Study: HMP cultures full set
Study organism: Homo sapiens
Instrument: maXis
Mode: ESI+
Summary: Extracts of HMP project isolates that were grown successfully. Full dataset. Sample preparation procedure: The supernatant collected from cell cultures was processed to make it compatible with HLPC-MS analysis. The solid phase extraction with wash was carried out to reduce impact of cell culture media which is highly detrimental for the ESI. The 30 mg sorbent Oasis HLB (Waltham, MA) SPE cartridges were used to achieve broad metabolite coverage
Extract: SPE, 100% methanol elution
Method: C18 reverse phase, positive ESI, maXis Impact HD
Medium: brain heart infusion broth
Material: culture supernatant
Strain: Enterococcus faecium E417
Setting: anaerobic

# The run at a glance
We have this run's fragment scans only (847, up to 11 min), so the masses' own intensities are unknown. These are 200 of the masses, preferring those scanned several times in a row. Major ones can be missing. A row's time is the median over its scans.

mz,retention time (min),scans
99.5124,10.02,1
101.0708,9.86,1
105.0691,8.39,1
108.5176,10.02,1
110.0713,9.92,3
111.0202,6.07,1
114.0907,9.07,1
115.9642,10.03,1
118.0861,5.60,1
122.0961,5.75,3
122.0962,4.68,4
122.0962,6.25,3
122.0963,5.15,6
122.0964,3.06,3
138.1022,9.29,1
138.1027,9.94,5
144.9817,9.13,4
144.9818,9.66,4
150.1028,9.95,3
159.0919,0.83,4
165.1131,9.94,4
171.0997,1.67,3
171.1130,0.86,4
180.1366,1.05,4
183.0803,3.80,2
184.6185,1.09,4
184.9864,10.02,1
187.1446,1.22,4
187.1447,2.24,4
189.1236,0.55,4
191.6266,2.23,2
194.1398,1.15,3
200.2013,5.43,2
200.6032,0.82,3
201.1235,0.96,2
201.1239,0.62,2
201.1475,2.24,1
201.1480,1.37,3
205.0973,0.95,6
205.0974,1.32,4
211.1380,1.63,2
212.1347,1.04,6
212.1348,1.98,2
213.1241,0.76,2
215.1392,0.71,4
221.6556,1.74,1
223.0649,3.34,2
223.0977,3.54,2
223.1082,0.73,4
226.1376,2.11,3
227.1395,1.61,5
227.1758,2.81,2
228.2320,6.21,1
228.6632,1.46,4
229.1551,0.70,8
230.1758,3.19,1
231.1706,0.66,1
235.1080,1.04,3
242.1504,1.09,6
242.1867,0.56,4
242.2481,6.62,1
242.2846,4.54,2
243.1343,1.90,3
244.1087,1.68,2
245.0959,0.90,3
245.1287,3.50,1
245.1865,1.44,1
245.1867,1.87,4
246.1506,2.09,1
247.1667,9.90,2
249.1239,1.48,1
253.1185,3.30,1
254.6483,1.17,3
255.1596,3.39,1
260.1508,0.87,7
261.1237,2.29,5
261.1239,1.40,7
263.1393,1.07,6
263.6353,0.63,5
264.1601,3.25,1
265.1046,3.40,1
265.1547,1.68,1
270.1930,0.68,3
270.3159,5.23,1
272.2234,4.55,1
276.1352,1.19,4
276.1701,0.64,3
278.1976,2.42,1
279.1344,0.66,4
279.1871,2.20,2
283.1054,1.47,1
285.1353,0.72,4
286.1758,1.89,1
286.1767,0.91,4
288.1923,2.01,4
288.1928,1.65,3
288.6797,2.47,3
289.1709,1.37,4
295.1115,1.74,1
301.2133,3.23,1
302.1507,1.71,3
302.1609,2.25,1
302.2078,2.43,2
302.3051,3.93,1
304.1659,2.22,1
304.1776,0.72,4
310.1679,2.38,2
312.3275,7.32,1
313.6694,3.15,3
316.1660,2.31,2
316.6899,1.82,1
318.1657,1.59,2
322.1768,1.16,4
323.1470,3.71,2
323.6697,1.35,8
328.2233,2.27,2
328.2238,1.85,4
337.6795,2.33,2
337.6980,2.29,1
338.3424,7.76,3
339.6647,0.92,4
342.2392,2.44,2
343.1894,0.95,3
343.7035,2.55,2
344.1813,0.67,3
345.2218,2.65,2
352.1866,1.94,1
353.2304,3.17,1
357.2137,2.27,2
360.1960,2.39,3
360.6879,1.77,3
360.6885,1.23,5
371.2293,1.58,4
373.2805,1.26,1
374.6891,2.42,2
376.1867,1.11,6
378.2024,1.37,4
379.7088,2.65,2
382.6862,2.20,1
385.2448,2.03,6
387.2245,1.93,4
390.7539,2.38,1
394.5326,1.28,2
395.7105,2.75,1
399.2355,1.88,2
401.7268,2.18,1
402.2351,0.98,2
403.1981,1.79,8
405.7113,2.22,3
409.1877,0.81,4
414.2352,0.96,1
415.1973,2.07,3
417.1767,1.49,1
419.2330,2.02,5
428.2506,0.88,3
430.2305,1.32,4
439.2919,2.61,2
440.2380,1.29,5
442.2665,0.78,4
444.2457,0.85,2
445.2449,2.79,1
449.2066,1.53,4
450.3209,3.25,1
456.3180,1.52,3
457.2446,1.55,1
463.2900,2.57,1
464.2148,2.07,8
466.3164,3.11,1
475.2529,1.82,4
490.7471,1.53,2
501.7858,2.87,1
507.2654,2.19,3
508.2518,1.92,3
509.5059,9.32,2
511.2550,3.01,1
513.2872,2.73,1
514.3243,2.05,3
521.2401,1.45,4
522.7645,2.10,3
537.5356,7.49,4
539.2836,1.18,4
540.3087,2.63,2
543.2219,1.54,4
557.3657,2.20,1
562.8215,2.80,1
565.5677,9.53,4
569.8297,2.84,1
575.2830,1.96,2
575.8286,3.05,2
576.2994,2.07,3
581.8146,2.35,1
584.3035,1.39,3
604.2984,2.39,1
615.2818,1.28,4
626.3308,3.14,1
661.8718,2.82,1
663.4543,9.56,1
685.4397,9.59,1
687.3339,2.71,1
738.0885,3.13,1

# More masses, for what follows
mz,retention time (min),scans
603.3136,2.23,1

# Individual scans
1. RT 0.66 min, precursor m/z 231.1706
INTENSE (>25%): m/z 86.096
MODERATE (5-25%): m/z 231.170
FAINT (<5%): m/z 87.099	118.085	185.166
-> [M+H]+ of C11H22N2O3; a weak lead is H-Ile-Val-OH, CCC(C)C(N)C(=O)NC(C(=O)O)C(C)C or something close to it. Likely class: Carboxylic acids and derivatives.
Peak formulas, by exact mass: m/z 231.170 precursor; m/z 86.096 C5H12N+ loss of C6H11NO3

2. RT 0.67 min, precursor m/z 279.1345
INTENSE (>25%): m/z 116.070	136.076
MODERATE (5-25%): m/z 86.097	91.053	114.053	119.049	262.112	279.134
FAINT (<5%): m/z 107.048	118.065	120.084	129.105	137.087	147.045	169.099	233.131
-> Level 3: C14H18N2O4 | [M+H]+ | tyrosyl-proline or isomer | NC(Cc1ccc(O)cc1)C(=O)N1CCCC1C(=O)O.
Peak formulas, by exact mass: m/z 279.134 precursor; m/z 147.045 C9H7O2+ loss of C5H12N2O2; m/z 136.076 C8H10NO+ loss of C6H9NO3; m/z 119.049 C8H7O+ loss of C6H12N2O3; m/z 118.065 C8H8N+ loss of C6H11NO4; m/z 116.070 C5H10NO2+ loss of C9H9NO2; m/z 91.053 C7H7+ loss of C7H12N2O4

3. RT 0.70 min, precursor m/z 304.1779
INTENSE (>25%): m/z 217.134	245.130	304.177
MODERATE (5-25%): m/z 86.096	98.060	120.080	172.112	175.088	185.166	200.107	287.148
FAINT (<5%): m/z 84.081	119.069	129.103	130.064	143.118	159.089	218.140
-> [M+H]+ of C15H21N5O2; probably N=C(N)NCCCC1NC(=O)C(Cc2ccccc2)NC1=O or a near isomer.
Peak formulas, by exact mass: m/z 304.177 precursor; m/z 287.148 C15H19N4O2+ loss of NH3; m/z 245.130 C14H17N2O2+ loss of CH5N3; m/z 217.134 C13H17N2O+ loss of C2H5N3O; m/z 200.107 C13H14NO+ loss of C2H8N4O; m/z 172.112 C12H14N+ loss of C3H8N4O2; m/z 143.118 C7H15N2O+ loss of C8H7N3O; m/z 130.064 C9H8N+ loss of C6H14N4O2; m/z 129.103 C6H13N2O+ loss of C9H9N3O; m/z 98.060 C5H8NO+; m/z 86.096 C5H12N+; m/z 84.081 C5H10N+

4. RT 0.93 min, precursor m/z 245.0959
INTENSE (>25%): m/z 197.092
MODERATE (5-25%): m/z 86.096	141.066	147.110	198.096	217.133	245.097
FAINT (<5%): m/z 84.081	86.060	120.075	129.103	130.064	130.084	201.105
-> [M+H]+ of C10H16N2O3S; a weak lead is CSCCC1NC(=O)C2CC(O)CN2C1=O or something close to it.
Peak formulas, by exact mass: m/z 245.097 precursor; m/z 197.092 C9H13N2O3+ loss of CH4S; m/z 141.066 C6H9N2O2+ loss of C4H8OS; m/z 86.096 C5H12N+ loss of C5H5NO3S; m/z 84.081 C5H10N+ loss of C5H7NO3S

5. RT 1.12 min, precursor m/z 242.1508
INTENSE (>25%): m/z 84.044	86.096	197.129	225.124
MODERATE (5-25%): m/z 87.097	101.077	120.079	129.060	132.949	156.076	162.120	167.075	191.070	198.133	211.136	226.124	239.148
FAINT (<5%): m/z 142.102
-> [M+H]+ of C11H19N3O3; a weak lead is CC(C)CC1NC(=O)C(CCC(N)=O)NC1=O or something close to it.
Peak formulas, by exact mass: m/z 225.124 C11H17N2O3+ loss of NH3; m/z 197.129 C10H17N2O2+ loss of CH3NO; m/z 156.076 C6H10N3O2+ loss of C5H10O; m/z 86.096 C5H12N+ loss of C6H8N2O3; m/z 84.044 C4H6NO+ loss of C7H14N2O2

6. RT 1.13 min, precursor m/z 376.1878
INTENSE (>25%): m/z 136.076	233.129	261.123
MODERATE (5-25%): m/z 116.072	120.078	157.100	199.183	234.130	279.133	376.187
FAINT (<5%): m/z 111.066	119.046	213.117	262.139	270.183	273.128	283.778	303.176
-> [M+H]+ of C19H25N3O5; probably Pro-Tyr-Pro, O=C(NC(Cc1ccc(O)cc1)C(=O)N1CCCC1C(=O)O)C1CCCN1 or a near isomer.
Peak formulas, by exact mass: m/z 376.187 precursor; m/z 279.133 C14H19N2O4+ loss of C5H7NO; m/z 262.139 C10H20N3O5+ loss of C9H6; m/z 261.123 C14H17N2O3+ loss of C5H9NO2; m/z 233.129 C13H17N2O2+ loss of C6H9NO3; m/z 157.100 C12H13+; m/z 136.076 C8H10NO+; m/z 119.046 C3H7N2O3+

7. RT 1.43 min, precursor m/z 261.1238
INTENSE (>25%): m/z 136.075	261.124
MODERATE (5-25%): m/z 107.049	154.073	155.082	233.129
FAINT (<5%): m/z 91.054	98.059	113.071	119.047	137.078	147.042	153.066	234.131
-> Tentative: cyclo(tyrosyl-prolyl) (C14H16N2O3, [M+H]+), O=C1C(Cc2ccc(O)cc2)N=C(O)C2CCCN12, or a close isomer.
Peak formulas, by exact mass: m/z 261.124 precursor; m/z 233.129 C13H17N2O2+ loss of CO; m/z 155.082 C7H11N2O2+ loss of C7H6O; m/z 154.073 C7H10N2O2+•; m/z 153.066 C7H9N2O2+ loss of C7H8O; m/z 136.075 C8H10NO+ loss of C6H7NO2; m/z 113.071 C5H9N2O+ loss of C9H8O2; m/z 107.049 C7H7O+ loss of C7H10N2O2; m/z 98.059 C5H8NO+ loss of C9H9NO2; m/z 91.054 C7H7+ loss of C7H10N2O3

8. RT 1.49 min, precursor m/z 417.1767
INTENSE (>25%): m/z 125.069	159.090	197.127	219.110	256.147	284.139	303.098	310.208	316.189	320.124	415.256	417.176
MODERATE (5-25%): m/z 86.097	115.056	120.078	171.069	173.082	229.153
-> [M+H]+ of C20H24N4O6; a weak lead is O=C(O)CC(NC(=O)C(Cc1c[nH]c2ccccc12)NC(=O)C1CCCN1)C(=O)O or something close to it.
Peak formulas, by exact mass: m/z 417.176 precursor; m/z 320.124 C15H18N3O5+ loss of C5H7NO; m/z 316.189 C17H24N4O2+•; m/z 303.098 C15H15N2O5+ loss of C5H10N2O; m/z 284.139 C16H18N3O2+ loss of C4H7NO4; m/z 197.127 C10H17N2O2+; m/z 173.082 C9H9N4+; m/z 171.069 C11H9NO+•; m/z 159.090 C10H11N2+; m/z 86.097 C5H12N+

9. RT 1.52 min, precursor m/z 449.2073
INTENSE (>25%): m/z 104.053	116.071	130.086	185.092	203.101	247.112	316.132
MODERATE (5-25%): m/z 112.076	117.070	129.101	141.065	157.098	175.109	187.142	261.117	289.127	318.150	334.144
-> [M+H]+ of C18H32N4O7S; probably CSCCC(NC(=O)C(NC(=O)C(N)C(C)O)C(C)O)C(=O)N1CCCC1C(=O)O or a near isomer. Likely class: Carboxylic acids and derivatives.
Peak formulas, by exact mass: m/z 316.132 C13H22N3O4S+ loss of C5H11NO3; m/z 247.112 C10H19N2O3S+; m/z 203.101 C8H15N2O4+; m/z 187.142 C9H19N2O2+; m/z 185.092 C8H13N2O3+; m/z 175.109 C10H13N3+•; m/z 157.098 C7H13N2O2+; m/z 141.065 C6H9N2O2+; m/z 130.086 C6H12NO2+; m/z 129.101 C6H13N2O+; m/z 117.070 C9H9+; m/z 116.071 C5H10NO2+; m/z 112.076 C6H10NO+; m/z 104.053 C4H10NS+

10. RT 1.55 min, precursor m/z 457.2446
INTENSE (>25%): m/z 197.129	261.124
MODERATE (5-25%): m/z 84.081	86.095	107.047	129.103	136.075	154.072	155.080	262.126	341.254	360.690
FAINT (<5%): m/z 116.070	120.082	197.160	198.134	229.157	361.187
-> [M+H]+ of C24H32N4O5; a weak lead is Mabetailiamide, CC(C)C1NC(=O)C2CCCN2C(=O)C(Cc2ccc(O)cc2)NC(=O)C2CCCN2C1=O or something close to it.
Peak formulas, by exact mass: m/z 261.124 C14H17N2O3+ loss of C10H16N2O2; m/z 197.129 C10H17N2O2+; m/z 155.080 C7H11N2O2+; m/z 136.075 C8H10NO+; m/z 129.103 C6H13N2O+; m/z 116.070 C5H10NO2+; m/z 86.095 C5H12N+; m/z 84.081 C5H10N+

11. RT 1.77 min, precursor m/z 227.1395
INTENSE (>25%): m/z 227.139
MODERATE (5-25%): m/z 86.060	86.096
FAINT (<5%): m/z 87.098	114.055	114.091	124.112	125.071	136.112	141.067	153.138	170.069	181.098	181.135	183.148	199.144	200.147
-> Level 2: cyclo(L-Leu-L-4-Hyp) | C11H18N2O3 | [M+H]+ | CC(C)CC1NC(=O)C2CC(O)CN2C1=O Isomers are not excluded.
Peak formulas, by exact mass: m/z 227.139 precursor; m/z 199.144 C10H19N2O2+ loss of CO; m/z 153.138 C9H17N2+ loss of C2H2O3; m/z 136.112 C9H14N+ loss of C2H5NO3; m/z 114.091 C6H12NO+ loss of C5H7NO2; m/z 114.055 C5H8NO2+ loss of C6H11NO; m/z 86.096 C5H12N+ loss of C6H7NO3; m/z 86.060 C4H8NO+ loss of C7H11NO2

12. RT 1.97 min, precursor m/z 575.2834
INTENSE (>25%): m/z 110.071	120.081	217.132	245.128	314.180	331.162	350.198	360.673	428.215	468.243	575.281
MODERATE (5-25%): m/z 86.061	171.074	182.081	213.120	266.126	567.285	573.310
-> [M+H]+ of C27H38N6O8; a weak lead is NC(=O)CCC(NC(=O)C1CCCN1C(=O)C1CCCN1C(=O)C(N)Cc1ccccc1)C(=O)NC(CO)C(=O)O or something close to it. This scan alone may not settle the call.
Peak formulas, by exact mass: m/z 575.281 precursor; m/z 468.243 C21H34N5O7+ loss of C6H5NO; m/z 350.198 C20H24N5O+; m/z 245.128 C14H17N2O2+; m/z 213.120 C5H17N4O5+; m/z 182.081 C9H12NO3+; m/z 171.074 C5H9N5O2+•; m/z 110.071 C5H8N3+; m/z 86.061 C4H8NO+

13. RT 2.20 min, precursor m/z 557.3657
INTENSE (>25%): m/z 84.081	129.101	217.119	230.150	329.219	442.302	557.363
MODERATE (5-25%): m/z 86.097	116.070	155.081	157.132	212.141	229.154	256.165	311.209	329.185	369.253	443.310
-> [M+H]+ of C26H48N6O7; a weak lead is CCC(C)C(NC(=O)C(NC(=O)C(CCCCN)NC(=O)C(N)C(C)O)C(C)C)C(=O)N1CCCC1C(=O)O or something close to it.
Possible structures for C26H48N6O7 [M+H]+ (probability): 37% CCC(C)C(NC(=O)C(NC(=O)C(CCCCN)NC(=O)C(N)C(C)O)C(C)C)C(=O)N1CCCC1C(=O)O; 63% other
Peak formulas, by exact mass: m/z 557.363 precursor; m/z 442.302 C21H40N5O5+ loss of C5H9NO2; m/z 369.253 C23H33N2O2+; m/z 329.185 C16H27NO6+•; m/z 311.209 C17H29NO4+•; m/z 256.165 C12H22N3O3+; m/z 229.154 C11H21N2O3+; m/z 157.132 C8H17N2O+; m/z 155.081 C7H11N2O2+; m/z 129.101 C6H13N2O+; m/z 116.070 C5H10NO2+; m/z 86.097 C5H12N+; m/z 84.081 C5H10N+

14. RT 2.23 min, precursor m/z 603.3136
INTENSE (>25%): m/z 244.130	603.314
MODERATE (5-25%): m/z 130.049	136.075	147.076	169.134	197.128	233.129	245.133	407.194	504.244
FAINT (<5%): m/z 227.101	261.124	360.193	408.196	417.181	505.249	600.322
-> [M+H]+ of C29H42N6O8; probably CC(C)C(N)C(=O)N1CCCC1C(=O)NC(Cc1ccc(O)cc1)C(=O)N1CCCC1C(=O)NC(CCC(N)=O)C(=O)O or a near isomer. Likely class: Polypeptides.
Peak formulas, by exact mass: m/z 603.314 precursor; m/z 504.244 C24H34N5O7+ loss of C5H9NO; m/z 261.124 C14H17N2O3+; m/z 233.129 C13H17N2O2+; m/z 197.128 C10H17N2O2+; m/z 169.134 C9H17N2O+; m/z 147.076 C5H11N2O3+; m/z 136.075 C8H10NO+; m/z 130.049 C5H8NO3+

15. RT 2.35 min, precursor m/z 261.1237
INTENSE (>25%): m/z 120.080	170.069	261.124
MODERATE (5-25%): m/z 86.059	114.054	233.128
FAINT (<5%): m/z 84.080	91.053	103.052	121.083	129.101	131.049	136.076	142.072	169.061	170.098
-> Tentative: cyclo(Phe-4-Hyp) (C14H16N2O3, [M+H]+), c1cccc(CC2NC(=O)C3CC(O)CN3C2=O)c1, or a close isomer.
Peak formulas, by exact mass: m/z 261.124 precursor; m/z 233.128 C13H17N2O2+ loss of CO; m/z 170.069 C7H10N2O3+•; m/z 131.049 C9H7O+ loss of C5H10N2O2; m/z 114.054 C5H8NO2+ loss of C9H9NO

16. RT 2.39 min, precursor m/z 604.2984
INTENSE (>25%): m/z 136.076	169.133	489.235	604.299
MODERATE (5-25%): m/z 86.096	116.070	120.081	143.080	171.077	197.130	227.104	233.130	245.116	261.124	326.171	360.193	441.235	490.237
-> [M+H]+ of C29H41N5O9; probably beta-casochemotide-1, CC(C)C(NC(=O)C1CCCN1C(=O)C(N)Cc1ccc(O)cc1)C(=O)NC(CCC(=O)O)C(=O)N1CCCC1C(=O)O or a near isomer.
Peak formulas, by exact mass: m/z 604.299 precursor; m/z 489.235 C24H33N4O7+ loss of C5H9NO2; m/z 326.171 C15H24N3O5+; m/z 261.124 C14H17N2O3+; m/z 245.116 C15H17O3+; m/z 233.130 C18H17+; m/z 227.104 C13H13N3O+•; m/z 171.077 C10H9N3+•; m/z 169.133 C9H17N2O+; m/z 136.076 C8H10NO+; m/z 116.070 C5H10NO2+; m/z 86.096 C5H12N+

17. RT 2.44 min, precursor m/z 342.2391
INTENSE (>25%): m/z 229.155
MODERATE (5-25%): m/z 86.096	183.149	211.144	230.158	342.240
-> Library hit: diprotin A; C17H31N3O4; [M+H]+; CCC(C)C(N)C(=O)N1CCCC1C(=O)NC(C(=O)O)C(C)CC. Stereochemistry is not determined.
Peak formulas, by exact mass: m/z 342.240 precursor; m/z 229.155 C11H21N2O3+ loss of C6H11NO; m/z 211.144 C11H19N2O2+ loss of C6H13NO2; m/z 183.149 C10H19N2O+ loss of C7H13NO3; m/z 86.096 C5H12N+

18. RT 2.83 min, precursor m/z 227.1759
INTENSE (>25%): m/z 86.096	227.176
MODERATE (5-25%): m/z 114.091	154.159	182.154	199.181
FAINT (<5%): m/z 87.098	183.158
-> [M+H]+ of C12H22N2O2; a weak lead is Cyclo(L-leucyl-leucyl), CC(C)CC1NC(=O)C(CC(C)C)NC1=O or something close to it.
Peak formulas, by exact mass: m/z 227.176 precursor; m/z 199.181 C11H23N2O+ loss of CO; m/z 182.154 C11H20NO+ loss of CH3NO; m/z 154.159 C10H20N+ loss of C2H3NO2; m/z 114.091 C6H12NO+ loss of C6H11NO; m/z 86.096 C5H12N+ loss of C7H11NO2

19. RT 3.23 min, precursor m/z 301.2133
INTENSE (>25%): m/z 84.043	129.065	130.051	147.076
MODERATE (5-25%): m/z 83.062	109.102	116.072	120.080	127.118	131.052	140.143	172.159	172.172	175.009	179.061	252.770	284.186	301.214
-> Tentatively Gln-C10:0, CCCCCCCCCC(=O)NC(CCC(N)=O)C(=O)O (C15H28N2O4, [M+H]+).
Possible structures for C15H28N2O4 [M+H]+ (probability): 63% Gln-C10:0, CCCCCCCCCC(=O)NC(CCC(N)=O)C(=O)O; 4% 2-amino-5-(decanoylamino)-5-oxopentanoic acid, CCCCCCCCCC(=O)NC(=O)CCC(N)C(=O)O; 33% other
Peak formulas, by exact mass: m/z 284.186 C15H26NO4+ loss of NH3; m/z 147.076 C5H11N2O3+ loss of C10H18O; m/z 140.143 C9H18N+ loss of C6H11NO4; m/z 130.051 C8H6N2+•; m/z 129.065 C5H9N2O2+ loss of C10H20O2; m/z 109.102 C8H13+ loss of C7H16N2O4; m/z 84.043 C4H6NO+

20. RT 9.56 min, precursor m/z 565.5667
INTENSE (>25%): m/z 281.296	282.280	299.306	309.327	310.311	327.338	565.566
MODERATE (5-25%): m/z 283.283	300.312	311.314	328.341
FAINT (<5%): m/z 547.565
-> [M+H]+ of C36H72N2O2; probably N-[2-(hexadecanoylamino)ethyl]octadecanamide, CCCCCCCCCCCCCCCCCC(=O)NCCNC(=O)CCCCCCCCCCCCCCC or a near isomer. Likely class: Fatty Acyls.
Peak formulas, by exact mass: m/z 565.566 precursor; m/z 327.338 C20H43N2O+; m/z 310.311 C20H40NO+; m/z 309.327 C20H41N2+; m/z 299.306 C18H39N2O+; m/z 282.280 C18H36NO+; m/z 281.296 C18H37N2+

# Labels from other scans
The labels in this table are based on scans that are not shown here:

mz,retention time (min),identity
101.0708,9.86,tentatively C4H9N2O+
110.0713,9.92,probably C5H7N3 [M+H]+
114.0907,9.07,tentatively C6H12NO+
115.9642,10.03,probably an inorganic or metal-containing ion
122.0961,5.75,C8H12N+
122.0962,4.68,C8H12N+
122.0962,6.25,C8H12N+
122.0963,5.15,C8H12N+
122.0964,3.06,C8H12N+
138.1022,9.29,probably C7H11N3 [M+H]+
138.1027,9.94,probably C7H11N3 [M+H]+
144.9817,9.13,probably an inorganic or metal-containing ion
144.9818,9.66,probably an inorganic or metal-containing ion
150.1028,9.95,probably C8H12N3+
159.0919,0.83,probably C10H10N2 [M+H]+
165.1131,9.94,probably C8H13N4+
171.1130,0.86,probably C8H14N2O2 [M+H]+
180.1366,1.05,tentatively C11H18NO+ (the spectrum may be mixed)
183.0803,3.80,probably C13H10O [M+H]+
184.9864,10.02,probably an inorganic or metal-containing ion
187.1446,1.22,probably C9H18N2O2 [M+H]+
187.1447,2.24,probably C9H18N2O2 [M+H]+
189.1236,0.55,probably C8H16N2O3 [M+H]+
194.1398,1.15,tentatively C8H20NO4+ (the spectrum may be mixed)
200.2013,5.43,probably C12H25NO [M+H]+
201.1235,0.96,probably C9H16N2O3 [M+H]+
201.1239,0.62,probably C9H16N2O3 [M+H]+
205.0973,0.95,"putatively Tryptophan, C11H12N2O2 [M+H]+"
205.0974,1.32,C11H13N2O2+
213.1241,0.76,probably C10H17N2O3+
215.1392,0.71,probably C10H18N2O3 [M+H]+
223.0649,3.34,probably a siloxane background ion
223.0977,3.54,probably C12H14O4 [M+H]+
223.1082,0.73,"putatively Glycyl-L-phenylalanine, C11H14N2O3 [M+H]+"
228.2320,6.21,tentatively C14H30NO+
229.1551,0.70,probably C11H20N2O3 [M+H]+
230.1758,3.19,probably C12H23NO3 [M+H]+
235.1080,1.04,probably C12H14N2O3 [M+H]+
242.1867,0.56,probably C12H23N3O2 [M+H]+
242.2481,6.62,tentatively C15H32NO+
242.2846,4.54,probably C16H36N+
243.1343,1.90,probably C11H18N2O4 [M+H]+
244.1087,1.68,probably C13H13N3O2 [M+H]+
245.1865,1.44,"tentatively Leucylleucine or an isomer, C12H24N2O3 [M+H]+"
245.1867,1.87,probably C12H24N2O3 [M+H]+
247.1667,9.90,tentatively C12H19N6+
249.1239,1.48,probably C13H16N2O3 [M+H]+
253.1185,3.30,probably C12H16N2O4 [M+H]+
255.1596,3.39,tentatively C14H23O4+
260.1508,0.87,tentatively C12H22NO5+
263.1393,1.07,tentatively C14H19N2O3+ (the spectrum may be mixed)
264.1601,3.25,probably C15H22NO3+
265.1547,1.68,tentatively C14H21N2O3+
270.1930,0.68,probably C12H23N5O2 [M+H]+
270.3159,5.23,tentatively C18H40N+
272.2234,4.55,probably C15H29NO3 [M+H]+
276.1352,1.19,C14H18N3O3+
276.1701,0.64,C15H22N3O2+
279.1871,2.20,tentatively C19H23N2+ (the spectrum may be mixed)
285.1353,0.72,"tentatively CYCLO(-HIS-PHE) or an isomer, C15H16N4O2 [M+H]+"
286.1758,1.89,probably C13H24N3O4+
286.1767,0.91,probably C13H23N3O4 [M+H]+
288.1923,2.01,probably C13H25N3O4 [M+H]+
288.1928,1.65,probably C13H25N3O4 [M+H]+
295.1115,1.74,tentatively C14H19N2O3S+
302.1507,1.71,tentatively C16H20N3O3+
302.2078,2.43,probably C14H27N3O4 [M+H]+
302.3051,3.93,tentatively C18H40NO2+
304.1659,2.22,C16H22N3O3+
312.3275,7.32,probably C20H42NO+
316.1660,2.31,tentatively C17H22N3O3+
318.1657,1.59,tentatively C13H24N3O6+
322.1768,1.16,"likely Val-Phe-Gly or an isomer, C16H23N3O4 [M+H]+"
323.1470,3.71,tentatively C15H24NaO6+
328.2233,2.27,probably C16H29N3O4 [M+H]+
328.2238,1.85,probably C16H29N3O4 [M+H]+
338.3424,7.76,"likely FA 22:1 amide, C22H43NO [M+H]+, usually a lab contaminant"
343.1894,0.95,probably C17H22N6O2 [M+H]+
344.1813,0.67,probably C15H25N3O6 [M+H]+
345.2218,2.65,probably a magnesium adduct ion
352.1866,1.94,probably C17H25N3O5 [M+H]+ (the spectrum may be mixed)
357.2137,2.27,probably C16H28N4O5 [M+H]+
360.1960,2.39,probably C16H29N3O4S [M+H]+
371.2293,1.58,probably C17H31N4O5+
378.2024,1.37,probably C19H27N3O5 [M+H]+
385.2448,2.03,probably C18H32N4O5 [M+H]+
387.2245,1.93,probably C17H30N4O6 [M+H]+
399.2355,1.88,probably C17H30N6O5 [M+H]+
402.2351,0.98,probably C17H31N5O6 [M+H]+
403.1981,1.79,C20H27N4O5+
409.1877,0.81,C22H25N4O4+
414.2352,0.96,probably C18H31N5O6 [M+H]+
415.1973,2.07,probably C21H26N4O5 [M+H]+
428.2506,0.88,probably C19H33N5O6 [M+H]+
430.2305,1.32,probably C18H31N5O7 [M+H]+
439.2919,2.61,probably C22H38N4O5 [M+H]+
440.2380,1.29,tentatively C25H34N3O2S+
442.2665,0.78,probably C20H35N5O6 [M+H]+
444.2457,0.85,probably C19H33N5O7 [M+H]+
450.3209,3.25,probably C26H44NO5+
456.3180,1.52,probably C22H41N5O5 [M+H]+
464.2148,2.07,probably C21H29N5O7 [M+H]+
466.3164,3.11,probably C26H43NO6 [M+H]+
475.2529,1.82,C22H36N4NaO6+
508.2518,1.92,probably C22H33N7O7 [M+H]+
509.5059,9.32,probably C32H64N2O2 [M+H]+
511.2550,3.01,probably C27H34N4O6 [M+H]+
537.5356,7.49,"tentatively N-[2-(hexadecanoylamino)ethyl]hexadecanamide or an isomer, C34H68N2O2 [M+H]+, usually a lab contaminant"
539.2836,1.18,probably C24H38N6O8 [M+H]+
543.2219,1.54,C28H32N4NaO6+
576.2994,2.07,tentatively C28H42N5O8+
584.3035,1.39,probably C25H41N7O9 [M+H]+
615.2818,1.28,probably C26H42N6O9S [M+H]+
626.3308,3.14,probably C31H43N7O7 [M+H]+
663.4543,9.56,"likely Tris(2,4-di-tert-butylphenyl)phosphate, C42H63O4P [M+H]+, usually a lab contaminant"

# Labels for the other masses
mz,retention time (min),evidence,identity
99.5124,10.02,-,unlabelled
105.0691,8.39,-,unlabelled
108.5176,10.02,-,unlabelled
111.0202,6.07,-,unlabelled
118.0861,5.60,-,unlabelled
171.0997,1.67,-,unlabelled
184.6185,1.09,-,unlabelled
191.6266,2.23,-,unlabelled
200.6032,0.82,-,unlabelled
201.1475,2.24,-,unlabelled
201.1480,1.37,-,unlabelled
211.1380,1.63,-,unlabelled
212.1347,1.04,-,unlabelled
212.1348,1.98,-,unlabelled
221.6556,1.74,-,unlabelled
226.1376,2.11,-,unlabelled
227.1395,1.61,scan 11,"putatively cyclo(L-Leu-L-4-Hyp) or an isomer, C11H18N2O3 [M+H]+"
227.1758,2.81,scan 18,"tentatively Cyclo(L-leucyl-leucyl) or an isomer, C12H22N2O2 [M+H]+"
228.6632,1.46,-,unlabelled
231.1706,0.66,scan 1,"tentatively H-Ile-Val-OH or an isomer, C11H22N2O3 [M+H]+"
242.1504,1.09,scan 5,"tentatively CC(C)CC1NC(=O)C(CCC(N)=O)NC1=O or an isomer, C11H19N3O3 [M+H]+"
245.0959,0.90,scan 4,"tentatively CSCCC1NC(=O)C2CC(O)CN2C1=O or an isomer, C10H16N2O3S [M+H]+"
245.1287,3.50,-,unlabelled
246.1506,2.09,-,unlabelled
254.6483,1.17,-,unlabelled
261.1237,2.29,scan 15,"tentatively cyclo(Phe-4-Hyp) or an isomer, C14H16N2O3 [M+H]+"
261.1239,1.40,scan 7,"tentatively cyclo(tyrosyl-prolyl) or an isomer, C14H16N2O3 [M+H]+"
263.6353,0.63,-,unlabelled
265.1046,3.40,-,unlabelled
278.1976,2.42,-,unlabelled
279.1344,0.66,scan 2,"tentatively tyrosyl-proline or an isomer, C14H18N2O4 [M+H]+"
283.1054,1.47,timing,probably [M+Na]+ of the molecule that gives 261.1239 (tentatively cyclo(tyrosyl-prolyl) or an isomer)
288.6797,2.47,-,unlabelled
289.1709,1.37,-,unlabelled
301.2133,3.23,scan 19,"tentatively Gln-C10:0, C15H28N2O4 [M+H]+"
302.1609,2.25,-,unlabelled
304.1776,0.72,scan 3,"likely N=C(N)NCCCC1NC(=O)C(Cc2ccccc2)NC1=O or an isomer, C15H21N5O2 [M+H]+"
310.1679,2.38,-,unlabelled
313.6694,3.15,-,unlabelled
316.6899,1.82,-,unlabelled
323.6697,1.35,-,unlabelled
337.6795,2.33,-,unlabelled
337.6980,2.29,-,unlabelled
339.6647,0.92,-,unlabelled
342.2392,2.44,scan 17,"putatively diprotin A or an isomer, C17H31N3O4 [M+H]+"
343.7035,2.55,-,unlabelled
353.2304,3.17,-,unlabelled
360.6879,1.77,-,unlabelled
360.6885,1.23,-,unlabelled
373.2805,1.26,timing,probably [2M+H]+ of the molecule that gives 187.1446 (C9H18N2O2)
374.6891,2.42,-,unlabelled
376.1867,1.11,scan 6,"likely Pro-Tyr-Pro or an isomer, C19H25N3O5 [M+H]+"
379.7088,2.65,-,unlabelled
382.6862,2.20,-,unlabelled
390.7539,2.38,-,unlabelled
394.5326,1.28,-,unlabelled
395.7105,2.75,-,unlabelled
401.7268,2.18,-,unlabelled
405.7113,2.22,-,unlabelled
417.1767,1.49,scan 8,"tentatively O=C(O)CC(NC(=O)C(Cc1c[nH]c2ccccc12)NC(=O)C1CCCN1)C(=O)O or an isomer, C20H24N4O6 [M+H]+"
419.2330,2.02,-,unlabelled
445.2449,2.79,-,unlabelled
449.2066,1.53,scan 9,"likely CSCCC(NC(=O)C(NC(=O)C(N)C(C)O)C(C)O)C(=O)N1CCCC1C(=O)O or an isomer, C18H32N4O7S [M+H]+"
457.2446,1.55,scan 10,"tentatively Mabetailiamide or an isomer, C24H32N4O5 [M+H]+"
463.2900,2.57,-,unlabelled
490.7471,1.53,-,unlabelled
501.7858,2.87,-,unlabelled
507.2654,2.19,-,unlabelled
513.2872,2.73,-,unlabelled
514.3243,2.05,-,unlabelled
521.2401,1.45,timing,probably [2M+H]+ of the molecule that gives 261.1239 (tentatively cyclo(tyrosyl-prolyl) or an isomer)
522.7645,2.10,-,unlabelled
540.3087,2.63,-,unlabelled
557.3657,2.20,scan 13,"tentatively CCC(C)C(NC(=O)C(NC(=O)C(CCCCN)NC(=O)C(N)C(C)O)C(C)C)C(=O)N1CCCC1C(=O)O or an isomer, C26H48N6O7 [M+H]+"
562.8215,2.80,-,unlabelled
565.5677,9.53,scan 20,"likely N-[2-(hexadecanoylamino)ethyl]octadecanamide or an isomer, C36H72N2O2 [M+H]+, usually a lab contaminant"
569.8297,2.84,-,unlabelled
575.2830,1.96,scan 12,"tentatively NC(=O)CCC(NC(=O)C1CCCN1C(=O)C1CCCN1C(=O)C(N)Cc1ccccc1)C(=O)NC(CO)C(=O)O or an isomer, C27H38N6O8 [M+H]+"
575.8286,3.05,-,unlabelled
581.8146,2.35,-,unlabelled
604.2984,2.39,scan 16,"likely beta-casochemotide-1 or an isomer, C29H41N5O9 [M+H]+"
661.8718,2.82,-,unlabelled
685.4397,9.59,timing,"probably [M+Na]+ of the molecule that gives 663.4543 (likely Tris(2,4-di-tert-butylphenyl)phosphate), usually a lab contaminant"
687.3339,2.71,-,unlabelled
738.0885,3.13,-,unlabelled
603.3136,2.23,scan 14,"likely CC(C)C(N)C(=O)N1CCCC1C(=O)NC(Cc1ccc(O)cc1)C(=O)N1CCCC1C(=O)NC(CCC(N)=O)C(=O)O or an isomer, C29H42N6O8 [M+H]+"

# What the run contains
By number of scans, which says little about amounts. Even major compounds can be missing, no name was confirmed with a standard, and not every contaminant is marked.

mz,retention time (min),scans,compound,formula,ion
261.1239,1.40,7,tentatively cyclo(tyrosyl-prolyl) or an isomer,C14H16N2O3,[M+H]+
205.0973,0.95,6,putatively Tryptophan,C11H12N2O2,[M+H]+
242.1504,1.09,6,tentatively CC(C)CC1NC(=O)C(CCC(N)=O)NC1=O or an isomer,C11H19N3O3,[M+H]+
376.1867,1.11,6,likely Pro-Tyr-Pro or an isomer,C19H25N3O5,[M+H]+
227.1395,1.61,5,putatively cyclo(L-Leu-L-4-Hyp) or an isomer,C11H18N2O3,[M+H]+
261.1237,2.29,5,tentatively cyclo(Phe-4-Hyp) or an isomer,C14H16N2O3,[M+H]+
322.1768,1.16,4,likely Val-Phe-Gly or an isomer,C16H23N3O4,[M+H]+
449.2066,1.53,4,likely CSCCC(NC(=O)C(NC(=O)C(N)C(C)O)C(C)O)C(=O)N1CCCC1C(=O)O or an isomer,C18H32N4O7S,[M+H]+
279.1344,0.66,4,tentatively tyrosyl-proline or an isomer,C14H18N2O4,[M+H]+
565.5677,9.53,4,"likely N-[2-(hexadecanoylamino)ethyl]octadecanamide or an isomer, usually a lab contaminant",C36H72N2O2,[M+H]+
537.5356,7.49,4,"tentatively N-[2-(hexadecanoylamino)ethyl]hexadecanamide or an isomer, usually a lab contaminant",C34H68N2O2,[M+H]+
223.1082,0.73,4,putatively Glycyl-L-phenylalanine,C11H14N2O3,[M+H]+
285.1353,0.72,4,tentatively CYCLO(-HIS-PHE) or an isomer,C15H16N4O2,[M+H]+
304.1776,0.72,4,likely N=C(N)NCCCC1NC(=O)C(Cc2ccccc2)NC1=O or an isomer,C15H21N5O2,[M+H]+
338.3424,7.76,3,"likely FA 22:1 amide, usually a lab contaminant",C22H43NO,[M+H]+
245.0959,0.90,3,tentatively CSCCC1NC(=O)C2CC(O)CN2C1=O or an isomer,C10H16N2O3S,[M+H]+
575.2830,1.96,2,tentatively NC(=O)CCC(NC(=O)C1CCCN1C(=O)C1CCCN1C(=O)C(N)Cc1ccccc1)C(=O)NC(CO)C(=O)O or an isomer,C27H38N6O8,[M+H]+
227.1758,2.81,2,tentatively Cyclo(L-leucyl-leucyl) or an isomer,C12H22N2O2,[M+H]+
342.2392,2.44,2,putatively diprotin A or an isomer,C17H31N3O4,[M+H]+
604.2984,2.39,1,likely beta-casochemotide-1 or an isomer,C29H41N5O9,[M+H]+
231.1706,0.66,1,tentatively H-Ile-Val-OH or an isomer,C11H22N2O3,[M+H]+
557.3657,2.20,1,tentatively CCC(C)C(NC(=O)C(NC(=O)C(CCCCN)NC(=O)C(N)C(C)O)C(C)C)C(=O)N1CCCC1C(=O)O or an isomer,C26H48N6O7,[M+H]+
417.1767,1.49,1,tentatively O=C(O)CC(NC(=O)C(Cc1c[nH]c2ccccc12)NC(=O)C1CCCN1)C(=O)O or an isomer,C20H24N4O6,[M+H]+
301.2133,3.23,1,tentatively Gln-C10:0,C15H28N2O4,[M+H]+
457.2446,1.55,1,tentatively Mabetailiamide or an isomer,C24H32N4O5,[M+H]+
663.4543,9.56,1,"likely Tris(2,4-di-tert-butylphenyl)phosphate, usually a lab contaminant",C42H63O4P,[M+H]+
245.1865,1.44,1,tentatively Leucylleucine or an isomer,C12H24N2O3,[M+H]+
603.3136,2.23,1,likely CC(C)C(N)C(=O)N1CCCC1C(=O)NC(Cc1ccc(O)cc1)C(=O)N1CCCC1C(=O)NC(CCC(N)=O)C(=O)O or an isomer,C29H42N6O8,[M+H]+